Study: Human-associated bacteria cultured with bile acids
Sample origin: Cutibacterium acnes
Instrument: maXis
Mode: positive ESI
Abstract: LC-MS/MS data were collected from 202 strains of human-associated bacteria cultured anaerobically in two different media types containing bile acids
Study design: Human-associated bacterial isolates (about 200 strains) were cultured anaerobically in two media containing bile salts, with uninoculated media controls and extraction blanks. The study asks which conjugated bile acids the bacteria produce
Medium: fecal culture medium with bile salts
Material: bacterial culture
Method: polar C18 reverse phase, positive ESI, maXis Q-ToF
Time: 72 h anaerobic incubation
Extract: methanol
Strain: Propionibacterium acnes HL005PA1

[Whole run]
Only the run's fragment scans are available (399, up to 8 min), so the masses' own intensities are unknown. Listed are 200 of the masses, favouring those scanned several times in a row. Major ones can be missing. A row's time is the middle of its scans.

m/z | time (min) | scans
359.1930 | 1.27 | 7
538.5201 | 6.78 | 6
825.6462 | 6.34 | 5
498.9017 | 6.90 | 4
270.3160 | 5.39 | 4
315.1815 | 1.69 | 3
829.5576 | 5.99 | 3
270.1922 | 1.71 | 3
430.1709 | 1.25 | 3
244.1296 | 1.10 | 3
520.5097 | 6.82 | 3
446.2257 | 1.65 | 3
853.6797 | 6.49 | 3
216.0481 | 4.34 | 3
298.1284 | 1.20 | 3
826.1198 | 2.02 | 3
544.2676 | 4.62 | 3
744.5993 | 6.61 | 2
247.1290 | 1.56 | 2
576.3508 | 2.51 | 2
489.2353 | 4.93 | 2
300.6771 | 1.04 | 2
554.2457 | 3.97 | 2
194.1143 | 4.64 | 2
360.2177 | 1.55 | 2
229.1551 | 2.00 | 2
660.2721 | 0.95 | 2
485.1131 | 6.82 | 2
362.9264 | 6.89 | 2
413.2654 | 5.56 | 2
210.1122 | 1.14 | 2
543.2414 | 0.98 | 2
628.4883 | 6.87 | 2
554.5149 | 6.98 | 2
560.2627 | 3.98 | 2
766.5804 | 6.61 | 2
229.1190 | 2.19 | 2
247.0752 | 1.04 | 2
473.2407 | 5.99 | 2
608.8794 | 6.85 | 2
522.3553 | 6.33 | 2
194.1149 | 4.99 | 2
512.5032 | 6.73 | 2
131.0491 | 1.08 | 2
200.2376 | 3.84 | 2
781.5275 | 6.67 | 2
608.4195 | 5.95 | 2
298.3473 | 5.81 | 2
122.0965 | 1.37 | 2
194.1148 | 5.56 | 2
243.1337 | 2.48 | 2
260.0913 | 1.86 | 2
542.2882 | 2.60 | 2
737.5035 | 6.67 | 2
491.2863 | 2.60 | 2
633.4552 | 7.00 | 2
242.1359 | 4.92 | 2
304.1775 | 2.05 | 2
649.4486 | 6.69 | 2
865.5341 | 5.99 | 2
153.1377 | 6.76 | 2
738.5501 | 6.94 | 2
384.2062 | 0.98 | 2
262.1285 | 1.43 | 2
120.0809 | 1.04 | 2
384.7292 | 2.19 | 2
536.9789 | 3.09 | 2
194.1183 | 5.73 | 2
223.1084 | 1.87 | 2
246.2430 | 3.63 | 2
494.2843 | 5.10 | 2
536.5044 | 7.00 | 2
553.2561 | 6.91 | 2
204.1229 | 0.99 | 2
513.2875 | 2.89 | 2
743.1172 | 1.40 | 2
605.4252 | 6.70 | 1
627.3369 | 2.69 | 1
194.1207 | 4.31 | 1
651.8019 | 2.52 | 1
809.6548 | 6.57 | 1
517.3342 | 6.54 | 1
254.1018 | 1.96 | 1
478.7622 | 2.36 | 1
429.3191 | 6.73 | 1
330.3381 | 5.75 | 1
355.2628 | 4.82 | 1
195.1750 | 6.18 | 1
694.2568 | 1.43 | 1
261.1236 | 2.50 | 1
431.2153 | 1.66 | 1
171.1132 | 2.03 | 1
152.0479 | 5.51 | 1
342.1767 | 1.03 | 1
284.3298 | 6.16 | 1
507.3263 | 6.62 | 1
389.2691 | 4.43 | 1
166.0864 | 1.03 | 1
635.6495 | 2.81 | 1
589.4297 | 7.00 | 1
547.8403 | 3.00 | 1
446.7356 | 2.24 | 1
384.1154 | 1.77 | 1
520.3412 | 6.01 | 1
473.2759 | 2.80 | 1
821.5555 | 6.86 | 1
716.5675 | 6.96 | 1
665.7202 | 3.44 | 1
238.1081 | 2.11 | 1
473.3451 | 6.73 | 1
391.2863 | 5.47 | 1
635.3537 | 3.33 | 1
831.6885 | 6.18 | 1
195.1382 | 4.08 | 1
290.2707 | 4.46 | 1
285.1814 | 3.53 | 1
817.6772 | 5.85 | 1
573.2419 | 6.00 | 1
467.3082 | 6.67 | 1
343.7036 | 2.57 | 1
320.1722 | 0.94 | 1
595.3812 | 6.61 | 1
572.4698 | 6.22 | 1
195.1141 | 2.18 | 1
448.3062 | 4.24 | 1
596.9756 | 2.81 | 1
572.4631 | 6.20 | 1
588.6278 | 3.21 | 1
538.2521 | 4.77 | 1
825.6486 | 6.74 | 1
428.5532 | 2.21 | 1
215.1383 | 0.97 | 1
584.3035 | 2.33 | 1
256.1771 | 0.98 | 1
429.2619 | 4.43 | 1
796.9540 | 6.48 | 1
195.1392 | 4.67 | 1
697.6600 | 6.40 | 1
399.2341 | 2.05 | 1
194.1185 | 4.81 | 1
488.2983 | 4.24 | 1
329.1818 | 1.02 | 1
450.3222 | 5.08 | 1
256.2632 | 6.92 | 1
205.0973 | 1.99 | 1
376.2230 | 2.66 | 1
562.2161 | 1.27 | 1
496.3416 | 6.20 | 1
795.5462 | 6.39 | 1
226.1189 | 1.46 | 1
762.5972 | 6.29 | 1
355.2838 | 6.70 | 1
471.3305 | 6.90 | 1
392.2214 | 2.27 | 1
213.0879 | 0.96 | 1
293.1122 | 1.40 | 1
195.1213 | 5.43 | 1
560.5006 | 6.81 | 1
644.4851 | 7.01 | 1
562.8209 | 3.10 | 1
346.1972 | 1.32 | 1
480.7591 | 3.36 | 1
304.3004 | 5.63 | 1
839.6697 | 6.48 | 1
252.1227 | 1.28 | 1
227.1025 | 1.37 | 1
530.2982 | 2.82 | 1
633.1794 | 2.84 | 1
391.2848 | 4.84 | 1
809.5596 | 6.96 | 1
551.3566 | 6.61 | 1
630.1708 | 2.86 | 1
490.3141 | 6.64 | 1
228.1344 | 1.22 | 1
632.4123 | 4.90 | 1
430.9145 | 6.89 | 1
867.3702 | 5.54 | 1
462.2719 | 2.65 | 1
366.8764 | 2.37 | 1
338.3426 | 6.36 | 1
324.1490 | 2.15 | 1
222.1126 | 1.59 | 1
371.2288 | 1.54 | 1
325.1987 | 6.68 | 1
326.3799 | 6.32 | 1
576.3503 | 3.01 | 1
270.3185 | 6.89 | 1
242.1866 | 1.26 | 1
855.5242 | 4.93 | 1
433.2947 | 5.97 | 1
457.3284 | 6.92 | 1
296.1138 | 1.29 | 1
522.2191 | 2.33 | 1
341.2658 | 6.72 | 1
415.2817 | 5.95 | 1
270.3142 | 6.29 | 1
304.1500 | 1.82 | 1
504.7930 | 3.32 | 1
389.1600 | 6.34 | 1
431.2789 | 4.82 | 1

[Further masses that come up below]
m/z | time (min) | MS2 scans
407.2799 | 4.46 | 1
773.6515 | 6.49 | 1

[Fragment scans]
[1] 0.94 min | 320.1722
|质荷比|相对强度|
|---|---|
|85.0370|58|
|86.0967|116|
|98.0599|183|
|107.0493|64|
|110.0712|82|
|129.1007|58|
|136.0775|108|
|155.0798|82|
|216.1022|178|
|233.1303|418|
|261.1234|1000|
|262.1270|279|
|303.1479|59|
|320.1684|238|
[M+H]+ of C15H21N5O3; a weak lead is N=C(N)NCCCC1NC(=O)C(Cc2ccc(O)cc2)NC1=O or something close to it. Confidence 0.64.
Annotated peaks: 320.1684: C15H22N5O3+ (precursor); 261.1234: C14H17N2O3+ (loss of CH5N3); 216.1022: C13H14NO2+ (loss of C2H8N4O); 110.0712: C5H8N3+; 107.0493: C7H7O+; 98.0599: C5H8NO+; 86.0967: C5H12N+

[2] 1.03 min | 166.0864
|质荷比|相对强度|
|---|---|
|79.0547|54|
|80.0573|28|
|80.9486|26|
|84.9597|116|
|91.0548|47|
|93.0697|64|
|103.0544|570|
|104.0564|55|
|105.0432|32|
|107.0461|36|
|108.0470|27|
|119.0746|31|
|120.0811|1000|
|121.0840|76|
Likely Phenylalanine, NC(Cc1ccccc1)C(=O)O (C9H11NO2, [M+H]+). Confidence 0.85. Class: Carboxylic acids and derivatives. This scan alone may not settle the call.
Chance of each structure for C9H11NO2 [M+H]+: 85% Phenylalanine, NC(Cc1ccccc1)C(=O)O; 15% not listed
Annotated peaks: 120.0811: C8H10N+ phenylalanine immonium; 103.0544: C8H7+ (loss of CH5NO2); 93.0697: C7H9+ (piece *Cc1ccccc1); 91.0548: C7H7+ benzyl/tropylium; 79.0547: C6H7+ (piece *c1ccccc1)

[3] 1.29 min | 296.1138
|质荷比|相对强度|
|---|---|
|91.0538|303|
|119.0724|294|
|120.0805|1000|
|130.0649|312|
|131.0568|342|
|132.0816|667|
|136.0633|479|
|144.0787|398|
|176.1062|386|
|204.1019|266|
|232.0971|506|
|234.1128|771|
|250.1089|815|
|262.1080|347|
[M+H]+ of C14H17NO6; a weak lead is 2-[[(1R)-1-carboxy-2-phenylethyl]amino]pentanedioic acid, O=C(O)CCC(NC(Cc1ccccc1)C(=O)O)C(=O)O or something close to it. Confidence 0.50. Class: Carboxylic acids and derivatives.
Chance of each structure for C14H17NO6 [M+H]+: 20% 2-[[(1R)-1-carboxy-2-phenylethyl]amino]pentanedioic acid, O=C(O)CCC(NC(Cc1ccccc1)C(=O)O)C(=O)O; 80% not listed
Annotated peaks: 250.1089: C13H16NO4+ (loss of CH2O2); 234.1128: C13H16NO3+ (loss of CH2O3); 232.0971: C13H14NO3+ (loss of CH2O2 + H2O); 204.1019: C12H14NO2+ (loss of C2H4O4); 176.1062: C11H14NO+ (loss of C3H4O5); 132.0816: C9H10N+ (loss of C5H8O6); 130.0649: C9H8N+ (loss of C5H10O6); 120.0805: C8H10N+ (loss of C6H8O6); 119.0724: C8H9N+•; 91.0538: C7H7+

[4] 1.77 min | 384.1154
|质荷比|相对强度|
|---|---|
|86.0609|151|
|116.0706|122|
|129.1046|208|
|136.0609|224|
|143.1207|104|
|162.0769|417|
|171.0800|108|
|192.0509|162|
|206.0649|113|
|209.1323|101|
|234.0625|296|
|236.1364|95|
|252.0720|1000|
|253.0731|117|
Likely S-N6-succinyladenosine, O=C(O)CC(Nc1ncnc2c1ncn2C1OC(CO)C(O)C1O)C(=O)O (C14H17N5O8, [M+H]+). Confidence 0.80.
Chance of each structure for C14H17N5O8 [M+H]+: 80% S-N6-succinyladenosine, O=C(O)CC(Nc1ncnc2c1ncn2C1OC(CO)C(O)C1O)C(=O)O; 20% not listed
Annotated peaks: 136.0609: C4H10NO4+; 116.0706: C5H10NO2+; 86.0609: C4H8NO+

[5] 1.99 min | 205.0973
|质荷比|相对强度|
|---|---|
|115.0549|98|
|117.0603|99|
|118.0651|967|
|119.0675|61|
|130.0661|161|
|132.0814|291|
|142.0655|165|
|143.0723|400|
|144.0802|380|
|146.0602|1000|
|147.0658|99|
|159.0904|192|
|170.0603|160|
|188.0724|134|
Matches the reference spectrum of Tryptophan. Formula C11H12N2O2, ion [M+H]+, structure c1ccc2[nH]cc(CC(N)C(=O)O)c2c1. Compound class: Organoheterocyclic compounds / Indoles and derivatives.
Annotated peaks: 170.0603: C11H8NO+ (loss of H2O + NH3); 146.0602: C9H8NO+ (loss of C2H5NO); 144.0802: C10H10N+ (loss of CH3NO2); 143.0723: C10H9N+•; 142.0655: C10H8N+ (loss of CH5NO2); 132.0814: C9H10N+ (piece *Cc1c[nH]c2ccccc12); 130.0661: C9H8N+ indolylmethyl (quinolinium); 118.0651: C8H8N+ (piece *c1c[nH]c2ccccc12); 115.0549: C9H7+ (loss of C2H6N2O2)

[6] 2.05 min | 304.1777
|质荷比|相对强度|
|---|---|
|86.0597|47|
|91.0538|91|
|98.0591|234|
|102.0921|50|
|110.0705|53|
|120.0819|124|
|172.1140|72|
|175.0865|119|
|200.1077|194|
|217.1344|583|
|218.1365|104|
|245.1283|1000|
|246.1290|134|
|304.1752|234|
[M+H]+ of C15H21N5O2; probably N=C(N)NCCCC1NC(=O)C(Cc2ccccc2)NC1=O or a near isomer. Confidence 0.73. Class: Carboxylic acids and derivatives.
Annotated peaks: 304.1752: C15H22N5O2+ (precursor); 245.1283: C14H17N2O2+ (loss of CH5N3); 217.1344: C13H17N2O+ (loss of C2H5N3O); 200.1077: C13H14NO+ (loss of C2H8N4O); 175.0865: C10H11N2O+ (loss of C5H11N3O); 110.0705: C5H8N3+ (loss of C10H14N2O2); 102.0921: C5H12NO+; 91.0538: C7H7+; 86.0597: C4H8NO+

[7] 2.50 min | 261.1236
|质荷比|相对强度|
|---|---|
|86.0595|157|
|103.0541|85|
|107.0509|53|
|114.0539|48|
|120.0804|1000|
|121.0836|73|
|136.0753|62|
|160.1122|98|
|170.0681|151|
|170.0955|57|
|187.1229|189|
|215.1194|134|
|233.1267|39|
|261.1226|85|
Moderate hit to cyclo(Phe-4-Hyp), c1ccc(CC2NC(=O)C3CC(O)CN3C2=O)cc1; C14H16N2O3 as [M+H]+. The formula is firmer than the structure. The spectrum does not separate it from cyclo(-L-Phe-D-6-Hyp) (O=C1C(Cc2ccccc2)NC(=O)C2(O)CCCN12). Compound class: Organic acids and derivatives / Carboxylic acids and derivatives.
Annotated peaks: 261.1226: C14H17N2O3+ (precursor); 215.1194: C13H15N2O+ (loss of CH2O2); 187.1229: C12H15N2+ (loss of C2H2O3); 170.0681: C7H10N2O3+•; 120.0804: C8H10N+ (loss of C6H7NO3); 103.0541: C8H7+ (loss of C6H10N2O3)

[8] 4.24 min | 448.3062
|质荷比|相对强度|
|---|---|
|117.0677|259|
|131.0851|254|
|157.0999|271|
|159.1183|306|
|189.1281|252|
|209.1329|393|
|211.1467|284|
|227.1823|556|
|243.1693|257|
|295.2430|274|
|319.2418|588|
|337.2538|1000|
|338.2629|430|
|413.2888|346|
[M+H-H2O]+ of C26H43NO6; probably glycocholic acid, CC(CCC(=O)NCC(=O)O)C1CCC2C3C(O)CC4CC(O)CCC4(C)C3CC(O)C12C or a near isomer.

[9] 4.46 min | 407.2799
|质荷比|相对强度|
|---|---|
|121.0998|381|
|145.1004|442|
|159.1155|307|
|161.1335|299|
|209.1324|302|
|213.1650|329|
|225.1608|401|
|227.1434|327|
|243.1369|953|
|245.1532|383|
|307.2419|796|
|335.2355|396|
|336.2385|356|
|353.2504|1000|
Likely 3-alpha-7-beta-12-keto, CC(CCC(=O)O)C1CCC2C3C(O)CC4CC(O)CCC4(C)C3CC(=O)C12C (C24H38O5, [M+H]+).

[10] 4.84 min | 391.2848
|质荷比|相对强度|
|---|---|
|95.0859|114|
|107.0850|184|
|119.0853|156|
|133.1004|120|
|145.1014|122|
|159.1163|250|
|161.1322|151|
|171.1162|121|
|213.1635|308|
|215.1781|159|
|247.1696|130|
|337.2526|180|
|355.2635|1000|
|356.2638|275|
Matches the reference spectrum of cholic acid. Formula C24H40O5, ion [M+H-H2O]+, structure CC(CCC(=O)O)C1CCC2C3C(O)CC4CC(O)CCC4(C)C3CC(O)C12C. Alternative with the same formula: CC(CCC(=O)O)C1CCC2(O)C3C(O)CC4CC(O)CCC4(C)C3CCC12C. (Lipids and lipid-like molecules > Steroids and steroid derivatives).
Annotated peaks: 355.2635: C24H35O2+ (loss of 2 H2O); 337.2526: C24H33O+ (loss of 3 H2O); 247.1696: C16H23O2+ (loss of C8H16O2); 213.1635: C16H21+ (loss of C8H18O4); 171.1162: C13H15+; 161.1322: C12H17+; 159.1163: C12H15+; 145.1014: C11H13+; 133.1004: C10H13+; 119.0853: C9H11+; 107.0850: C8H11+

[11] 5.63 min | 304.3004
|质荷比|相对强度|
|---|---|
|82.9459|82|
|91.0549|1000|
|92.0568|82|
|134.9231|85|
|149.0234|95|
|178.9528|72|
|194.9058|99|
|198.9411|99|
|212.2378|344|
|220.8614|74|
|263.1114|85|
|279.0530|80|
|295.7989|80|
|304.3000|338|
[M]+ of C21H38N; probably Benzododecinium, CCCCCCCCCCCC[N+](C)(C)Cc1ccccc1 or a near isomer. Confidence 0.87. Class: Benzene and substituted derivatives. This scan alone may not settle the call.
Annotated peaks: 304.3000: C21H38N+ (precursor); 212.2378: C14H30N+ (loss of C7H8); 91.0549: C7H7+

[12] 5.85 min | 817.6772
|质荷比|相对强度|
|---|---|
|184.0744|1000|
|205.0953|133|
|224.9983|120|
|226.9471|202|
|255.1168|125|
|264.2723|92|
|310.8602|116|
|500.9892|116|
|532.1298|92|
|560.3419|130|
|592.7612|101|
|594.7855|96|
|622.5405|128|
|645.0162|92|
A weak lead: PC O-38:2, C46H90NO7P, [M+NH4]+.

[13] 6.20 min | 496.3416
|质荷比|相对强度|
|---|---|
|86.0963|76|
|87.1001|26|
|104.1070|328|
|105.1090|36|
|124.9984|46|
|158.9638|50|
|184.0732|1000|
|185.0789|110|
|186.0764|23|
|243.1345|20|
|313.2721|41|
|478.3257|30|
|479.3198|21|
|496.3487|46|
LPC 16:0, C24H50NO7P, [M+H]+; lysophosphatidylcholine by its class-specific fragments.
Annotated peaks: 184.0732: C5H15NO4P+; 104.1070: C5H14NO+; 86.0963: C5H12N+

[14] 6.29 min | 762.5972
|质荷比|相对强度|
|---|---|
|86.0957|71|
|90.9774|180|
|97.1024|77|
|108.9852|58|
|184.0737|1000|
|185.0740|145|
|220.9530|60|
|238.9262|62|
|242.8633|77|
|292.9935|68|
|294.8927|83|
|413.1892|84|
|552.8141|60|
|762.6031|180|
phosphatidylcholine; PC 34:0; C42H84NO8P; [M+H]+.
Annotated peaks: 762.6031: C42H85NO8P+ (precursor); 184.0737: C5H15NO4P+; 86.0957: C5H12N+

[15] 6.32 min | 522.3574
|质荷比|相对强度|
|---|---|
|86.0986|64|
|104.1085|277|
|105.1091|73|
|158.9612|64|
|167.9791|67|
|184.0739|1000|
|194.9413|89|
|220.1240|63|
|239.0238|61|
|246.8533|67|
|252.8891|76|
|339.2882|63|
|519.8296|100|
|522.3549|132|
Lipid: LPC 18:1 (C26H52NO7P, [M+H]+). Double-bond position and branching are not determined.
Annotated peaks: 522.3549: C26H53NO7P+ (precursor); 339.2882: C21H39O3+ (loss of C5H14NO4P); 184.0739: C5H15NO4P+

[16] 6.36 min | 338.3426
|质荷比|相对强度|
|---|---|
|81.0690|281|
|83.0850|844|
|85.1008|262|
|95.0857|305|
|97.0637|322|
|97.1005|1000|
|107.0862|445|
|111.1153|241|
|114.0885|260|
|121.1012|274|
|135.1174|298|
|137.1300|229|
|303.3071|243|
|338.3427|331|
A weak lead: FA 22:1 amide, C22H43NO, [M+H]+. Confidence 0.51.
Annotated peaks: 338.3427: C22H44NO+ (precursor); 135.1174: C10H15+; 121.1012: C9H13+; 107.0862: C8H11+; 97.1005: C7H13+; 95.0857: C7H11+; 85.1008: C6H13+; 83.0850: C6H11+; 81.0690: C6H9+

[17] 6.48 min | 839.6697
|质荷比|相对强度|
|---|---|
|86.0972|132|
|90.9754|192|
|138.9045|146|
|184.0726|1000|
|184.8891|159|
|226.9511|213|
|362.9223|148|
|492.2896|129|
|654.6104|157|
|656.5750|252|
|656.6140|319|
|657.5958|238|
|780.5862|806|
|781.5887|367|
A weak lead: PC O-40:5, C48H88NO7P, [M+NH4]+. This scan alone may not settle the call. Confidence 0.66.
Annotated peaks: 780.5862: C45H83NO7P+ (loss of C3H9N); 184.0726: C5H15NO4P+; 86.0972: C5H12N+

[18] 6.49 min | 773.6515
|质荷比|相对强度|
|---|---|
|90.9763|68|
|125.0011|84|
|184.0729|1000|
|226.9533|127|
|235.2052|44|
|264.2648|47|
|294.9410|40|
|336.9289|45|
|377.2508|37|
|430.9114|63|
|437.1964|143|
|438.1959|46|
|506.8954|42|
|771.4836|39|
Lipid: SM 39:1;O2 (C44H89N2O6P, [M+H]+). Only the total of carbons and double bonds is known.
Annotated peaks: 235.2052: C16H27O+; 184.0729: C5H15NO4P+

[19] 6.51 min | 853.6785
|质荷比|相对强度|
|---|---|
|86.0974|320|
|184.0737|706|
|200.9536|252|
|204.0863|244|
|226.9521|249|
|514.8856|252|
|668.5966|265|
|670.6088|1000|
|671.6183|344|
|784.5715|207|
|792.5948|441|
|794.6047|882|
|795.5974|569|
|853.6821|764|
Likely the lipid SM 42:1;O3 (C47H95N2O7P, [M+Na]+). Confidence 0.76.
Annotated peaks: 853.6821: C47H95N2NaO7P+ (precursor); 795.5974: C43H85N2NaO7P+ (loss of C4H10); 794.6047: C44H86NNaO7P+ (loss of C3H9N); 86.0974: C5H12N+

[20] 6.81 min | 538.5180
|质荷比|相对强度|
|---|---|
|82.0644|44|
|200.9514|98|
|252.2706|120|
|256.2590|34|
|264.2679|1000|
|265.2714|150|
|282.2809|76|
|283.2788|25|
Fragments are those of a ceramide. Mass fits Cer 18:1;O2/16:0, C34H67NO3, as [M+H]+.
Annotated peaks: 282.2809: C18H36NO+; 264.2679: C18H34N+; 82.0644: C5H8N+

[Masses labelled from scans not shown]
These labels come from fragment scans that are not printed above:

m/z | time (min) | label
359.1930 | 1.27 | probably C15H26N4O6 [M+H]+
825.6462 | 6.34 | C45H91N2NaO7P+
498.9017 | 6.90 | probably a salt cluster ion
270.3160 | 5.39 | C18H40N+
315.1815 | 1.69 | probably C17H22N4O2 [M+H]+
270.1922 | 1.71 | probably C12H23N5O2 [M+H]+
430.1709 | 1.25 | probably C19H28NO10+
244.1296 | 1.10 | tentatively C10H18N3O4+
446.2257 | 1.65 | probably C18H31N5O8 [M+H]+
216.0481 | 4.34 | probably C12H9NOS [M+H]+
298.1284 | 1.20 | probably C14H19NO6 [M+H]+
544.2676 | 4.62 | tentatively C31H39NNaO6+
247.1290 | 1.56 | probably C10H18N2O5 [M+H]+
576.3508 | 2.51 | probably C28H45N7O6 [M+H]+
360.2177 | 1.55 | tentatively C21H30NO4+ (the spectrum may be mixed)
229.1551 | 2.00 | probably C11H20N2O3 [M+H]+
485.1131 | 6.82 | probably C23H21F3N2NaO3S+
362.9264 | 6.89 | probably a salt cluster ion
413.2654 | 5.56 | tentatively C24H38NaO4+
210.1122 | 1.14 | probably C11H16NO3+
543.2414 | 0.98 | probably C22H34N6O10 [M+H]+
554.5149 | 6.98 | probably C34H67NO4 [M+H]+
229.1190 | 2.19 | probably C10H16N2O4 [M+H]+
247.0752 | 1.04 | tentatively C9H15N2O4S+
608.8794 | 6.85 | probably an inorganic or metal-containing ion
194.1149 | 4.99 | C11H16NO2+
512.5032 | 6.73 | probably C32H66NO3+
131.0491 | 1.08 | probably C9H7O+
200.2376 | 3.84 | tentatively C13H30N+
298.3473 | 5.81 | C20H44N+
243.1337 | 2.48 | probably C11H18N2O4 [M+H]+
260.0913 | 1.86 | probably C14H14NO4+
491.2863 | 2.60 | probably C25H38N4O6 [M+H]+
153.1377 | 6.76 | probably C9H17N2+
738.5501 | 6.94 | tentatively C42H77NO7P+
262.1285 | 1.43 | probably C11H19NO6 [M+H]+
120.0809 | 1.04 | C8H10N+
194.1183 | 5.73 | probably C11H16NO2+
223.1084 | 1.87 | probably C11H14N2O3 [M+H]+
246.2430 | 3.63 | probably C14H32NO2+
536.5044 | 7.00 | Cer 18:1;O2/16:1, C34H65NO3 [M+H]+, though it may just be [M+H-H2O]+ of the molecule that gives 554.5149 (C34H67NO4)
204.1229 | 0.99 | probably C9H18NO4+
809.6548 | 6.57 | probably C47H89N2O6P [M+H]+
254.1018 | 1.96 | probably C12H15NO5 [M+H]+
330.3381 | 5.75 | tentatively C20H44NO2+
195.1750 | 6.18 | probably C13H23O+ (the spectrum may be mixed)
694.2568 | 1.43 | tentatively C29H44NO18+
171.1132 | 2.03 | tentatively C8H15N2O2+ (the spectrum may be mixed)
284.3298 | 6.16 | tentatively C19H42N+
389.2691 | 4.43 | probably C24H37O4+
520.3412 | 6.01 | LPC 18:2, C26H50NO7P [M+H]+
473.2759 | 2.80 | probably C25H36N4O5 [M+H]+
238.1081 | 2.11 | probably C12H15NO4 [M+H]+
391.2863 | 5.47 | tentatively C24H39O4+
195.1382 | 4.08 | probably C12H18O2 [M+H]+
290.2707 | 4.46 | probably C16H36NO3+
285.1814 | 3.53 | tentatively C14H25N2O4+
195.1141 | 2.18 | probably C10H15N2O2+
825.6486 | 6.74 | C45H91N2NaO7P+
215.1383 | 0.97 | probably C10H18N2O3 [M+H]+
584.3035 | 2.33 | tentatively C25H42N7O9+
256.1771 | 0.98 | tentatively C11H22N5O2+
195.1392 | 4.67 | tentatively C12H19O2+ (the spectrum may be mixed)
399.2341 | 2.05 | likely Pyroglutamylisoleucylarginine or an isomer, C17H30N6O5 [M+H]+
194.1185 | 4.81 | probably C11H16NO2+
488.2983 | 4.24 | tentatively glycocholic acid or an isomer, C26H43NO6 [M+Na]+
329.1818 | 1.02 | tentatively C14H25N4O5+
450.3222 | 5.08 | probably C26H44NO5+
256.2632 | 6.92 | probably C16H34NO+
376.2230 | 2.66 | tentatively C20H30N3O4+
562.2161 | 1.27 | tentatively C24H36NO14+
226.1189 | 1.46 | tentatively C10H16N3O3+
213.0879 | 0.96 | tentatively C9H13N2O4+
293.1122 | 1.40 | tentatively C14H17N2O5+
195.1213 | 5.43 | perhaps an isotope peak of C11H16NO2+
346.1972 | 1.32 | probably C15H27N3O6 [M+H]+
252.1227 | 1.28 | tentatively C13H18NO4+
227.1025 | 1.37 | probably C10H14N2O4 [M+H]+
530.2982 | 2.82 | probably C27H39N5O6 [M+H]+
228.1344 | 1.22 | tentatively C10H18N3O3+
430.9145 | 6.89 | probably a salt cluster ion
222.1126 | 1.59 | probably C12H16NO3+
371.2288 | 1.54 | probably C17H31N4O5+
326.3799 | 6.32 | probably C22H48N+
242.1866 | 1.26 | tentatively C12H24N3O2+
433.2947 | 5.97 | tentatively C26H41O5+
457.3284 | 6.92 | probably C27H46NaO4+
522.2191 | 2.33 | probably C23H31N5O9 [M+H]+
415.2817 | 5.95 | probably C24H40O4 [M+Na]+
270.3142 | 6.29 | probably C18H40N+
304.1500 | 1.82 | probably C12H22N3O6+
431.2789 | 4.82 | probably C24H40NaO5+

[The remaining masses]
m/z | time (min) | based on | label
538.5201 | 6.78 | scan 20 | Cer 18:1;O2/16:0, C34H67NO3 [M+H]+
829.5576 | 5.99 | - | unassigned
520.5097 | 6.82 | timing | probably [M+H-H2O]+ of the molecule that gives 538.5201 (Cer 18:1;O2/16:0)
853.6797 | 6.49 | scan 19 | likely SM 42:1;O3, C47H95N2O7P [M+Na]+
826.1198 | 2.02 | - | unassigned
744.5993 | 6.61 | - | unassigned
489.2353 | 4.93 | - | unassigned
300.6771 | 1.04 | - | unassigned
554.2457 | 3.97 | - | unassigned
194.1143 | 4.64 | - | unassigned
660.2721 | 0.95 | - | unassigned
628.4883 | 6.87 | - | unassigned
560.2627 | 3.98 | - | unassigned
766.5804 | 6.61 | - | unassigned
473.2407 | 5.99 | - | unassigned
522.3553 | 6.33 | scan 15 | LPC 18:1, C26H52NO7P [M+H]+
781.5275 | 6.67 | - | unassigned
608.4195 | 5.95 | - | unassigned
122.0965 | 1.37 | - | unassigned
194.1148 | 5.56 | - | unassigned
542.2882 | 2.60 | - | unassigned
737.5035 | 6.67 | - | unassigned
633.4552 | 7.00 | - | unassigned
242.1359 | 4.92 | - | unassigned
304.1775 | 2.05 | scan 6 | likely N=C(N)NCCCC1NC(=O)C(Cc2ccccc2)NC1=O or an isomer, C15H21N5O2 [M+H]+
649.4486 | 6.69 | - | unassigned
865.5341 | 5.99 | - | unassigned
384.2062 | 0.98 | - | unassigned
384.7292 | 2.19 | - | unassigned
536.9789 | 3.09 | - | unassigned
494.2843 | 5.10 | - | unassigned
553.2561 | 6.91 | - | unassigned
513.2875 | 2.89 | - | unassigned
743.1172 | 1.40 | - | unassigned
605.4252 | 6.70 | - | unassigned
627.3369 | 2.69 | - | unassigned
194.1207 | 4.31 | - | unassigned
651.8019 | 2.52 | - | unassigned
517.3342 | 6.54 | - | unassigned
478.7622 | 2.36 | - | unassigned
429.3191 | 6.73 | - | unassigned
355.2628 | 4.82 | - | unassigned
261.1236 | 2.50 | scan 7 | tentatively cyclo(Phe-4-Hyp) or an isomer, C14H16N2O3 [M+H]+
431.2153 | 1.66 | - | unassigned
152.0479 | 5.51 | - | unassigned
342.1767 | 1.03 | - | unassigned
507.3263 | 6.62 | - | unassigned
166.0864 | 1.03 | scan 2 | likely Phenylalanine, C9H11NO2 [M+H]+
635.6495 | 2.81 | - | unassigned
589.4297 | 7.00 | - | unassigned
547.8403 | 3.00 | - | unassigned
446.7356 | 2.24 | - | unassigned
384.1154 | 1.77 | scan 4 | likely S-N6-succinyladenosine, C14H17N5O8 [M+H]+
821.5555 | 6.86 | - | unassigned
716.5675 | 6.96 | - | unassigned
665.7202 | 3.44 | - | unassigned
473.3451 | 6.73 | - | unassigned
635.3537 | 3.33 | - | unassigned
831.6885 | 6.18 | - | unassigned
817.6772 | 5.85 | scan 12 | tentatively PC O-38:2, C46H90NO7P [M+NH4]+
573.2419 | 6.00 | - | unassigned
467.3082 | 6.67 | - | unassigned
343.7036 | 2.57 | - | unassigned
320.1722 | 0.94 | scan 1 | tentatively N=C(N)NCCCC1NC(=O)C(Cc2ccc(O)cc2)NC1=O or an isomer, C15H21N5O3 [M+H]+
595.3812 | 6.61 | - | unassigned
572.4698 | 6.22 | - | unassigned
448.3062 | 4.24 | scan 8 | likely glycocholic acid or an isomer, C26H43NO6 [M+H-H2O]+
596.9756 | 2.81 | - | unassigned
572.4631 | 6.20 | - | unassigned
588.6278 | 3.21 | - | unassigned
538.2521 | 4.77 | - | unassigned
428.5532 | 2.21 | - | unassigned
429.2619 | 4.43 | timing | probably [M+Na]+ of the molecule that gives 407.2799 (likely 3-alpha-7-beta-12-keto)
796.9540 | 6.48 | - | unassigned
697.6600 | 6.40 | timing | probably [2M+Na]+ of the molecule that gives 338.3426 (tentatively FA 22:1 amide), usually a lab contaminant
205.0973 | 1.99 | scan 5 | putatively Tryptophan, C11H12N2O2 [M+H]+
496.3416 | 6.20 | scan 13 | LPC 16:0, C24H50NO7P [M+H]+
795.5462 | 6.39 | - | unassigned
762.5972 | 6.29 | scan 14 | PC 34:0, C42H84NO8P [M+H]+
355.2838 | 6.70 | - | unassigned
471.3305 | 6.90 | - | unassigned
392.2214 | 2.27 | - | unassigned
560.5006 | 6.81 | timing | probably [M+Na]+ of the molecule that gives 538.5201 (Cer 18:1;O2/16:0)
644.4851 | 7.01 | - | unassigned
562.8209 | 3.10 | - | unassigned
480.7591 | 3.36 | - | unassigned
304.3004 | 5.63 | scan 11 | likely Benzododecinium or an isomer, C21H38N [M]+, usually a lab contaminant
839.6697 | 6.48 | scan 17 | tentatively PC O-40:5, C48H88NO7P [M+NH4]+
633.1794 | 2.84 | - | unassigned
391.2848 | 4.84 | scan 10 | putatively cholic acid or an isomer, C24H40O5 [M+H-H2O]+
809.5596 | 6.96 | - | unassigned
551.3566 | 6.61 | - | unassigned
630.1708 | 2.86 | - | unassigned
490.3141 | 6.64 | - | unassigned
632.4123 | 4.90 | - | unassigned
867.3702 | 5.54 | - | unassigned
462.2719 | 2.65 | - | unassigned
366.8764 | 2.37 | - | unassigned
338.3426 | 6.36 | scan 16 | tentatively FA 22:1 amide, C22H43NO [M+H]+, usually a lab contaminant
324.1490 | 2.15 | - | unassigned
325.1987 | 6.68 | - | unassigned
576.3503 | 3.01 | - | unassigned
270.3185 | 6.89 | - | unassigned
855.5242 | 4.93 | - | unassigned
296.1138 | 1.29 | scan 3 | tentatively 2-[[(1R)-1-carboxy-2-phenylethyl]amino]pentanedioic acid or an isomer, C14H17NO6 [M+H]+
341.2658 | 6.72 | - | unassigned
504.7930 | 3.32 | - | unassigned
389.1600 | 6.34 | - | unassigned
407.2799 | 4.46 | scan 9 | likely 3-alpha-7-beta-12-keto, C24H38O5 [M+H]+
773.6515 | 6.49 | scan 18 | SM 39:1;O2, C44H89N2O6P [M+H]+

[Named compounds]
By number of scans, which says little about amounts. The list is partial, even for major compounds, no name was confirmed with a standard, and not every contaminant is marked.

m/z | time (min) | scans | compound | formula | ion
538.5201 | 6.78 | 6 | Cer 18:1;O2/16:0 | C34H67NO3 | [M+H]+
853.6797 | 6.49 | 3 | likely SM 42:1;O3 | C47H95N2O7P | [M+Na]+
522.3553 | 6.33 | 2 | LPC 18:1 | C26H52NO7P | [M+H]+
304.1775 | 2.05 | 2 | likely N=C(N)NCCCC1NC(=O)C(Cc2ccccc2)NC1=O or an isomer | C15H21N5O2 | [M+H]+
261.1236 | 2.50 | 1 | tentatively cyclo(Phe-4-Hyp) or an isomer | C14H16N2O3 | [M+H]+
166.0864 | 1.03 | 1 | likely Phenylalanine | C9H11NO2 | [M+H]+
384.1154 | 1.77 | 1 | likely S-N6-succinyladenosine | C14H17N5O8 | [M+H]+
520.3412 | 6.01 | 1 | LPC 18:2 | C26H50NO7P | [M+H]+
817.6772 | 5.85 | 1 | tentatively PC O-38:2 | C46H90NO7P | [M+NH4]+
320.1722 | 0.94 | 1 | tentatively N=C(N)NCCCC1NC(=O)C(Cc2ccc(O)cc2)NC1=O or an isomer | C15H21N5O3 | [M+H]+
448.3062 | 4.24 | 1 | likely glycocholic acid or an isomer | C26H43NO6 | [M+H-H2O]+
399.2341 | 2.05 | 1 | likely Pyroglutamylisoleucylarginine or an isomer | C17H30N6O5 | [M+H]+
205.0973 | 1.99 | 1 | putatively Tryptophan | C11H12N2O2 | [M+H]+
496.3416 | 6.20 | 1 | LPC 16:0 | C24H50NO7P | [M+H]+
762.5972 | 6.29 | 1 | PC 34:0 | C42H84NO8P | [M+H]+
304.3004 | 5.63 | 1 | likely Benzododecinium or an isomer, usually a lab contaminant | C21H38N | [M]+
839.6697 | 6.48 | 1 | tentatively PC O-40:5 | C48H88NO7P | [M+NH4]+
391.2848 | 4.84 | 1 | putatively cholic acid or an isomer | C24H40O5 | [M+H-H2O]+
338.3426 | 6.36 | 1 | tentatively FA 22:1 amide, usually a lab contaminant | C22H43NO | [M+H]+
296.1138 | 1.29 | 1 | tentatively 2-[[(1R)-1-carboxy-2-phenylethyl]amino]pentanedioic acid or an isomer | C14H17NO6 | [M+H]+
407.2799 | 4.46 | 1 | likely 3-alpha-7-beta-12-keto | C24H38O5 | [M+H]+
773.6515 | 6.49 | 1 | SM 39:1;O2 | C44H89N2O6P | [M+H]+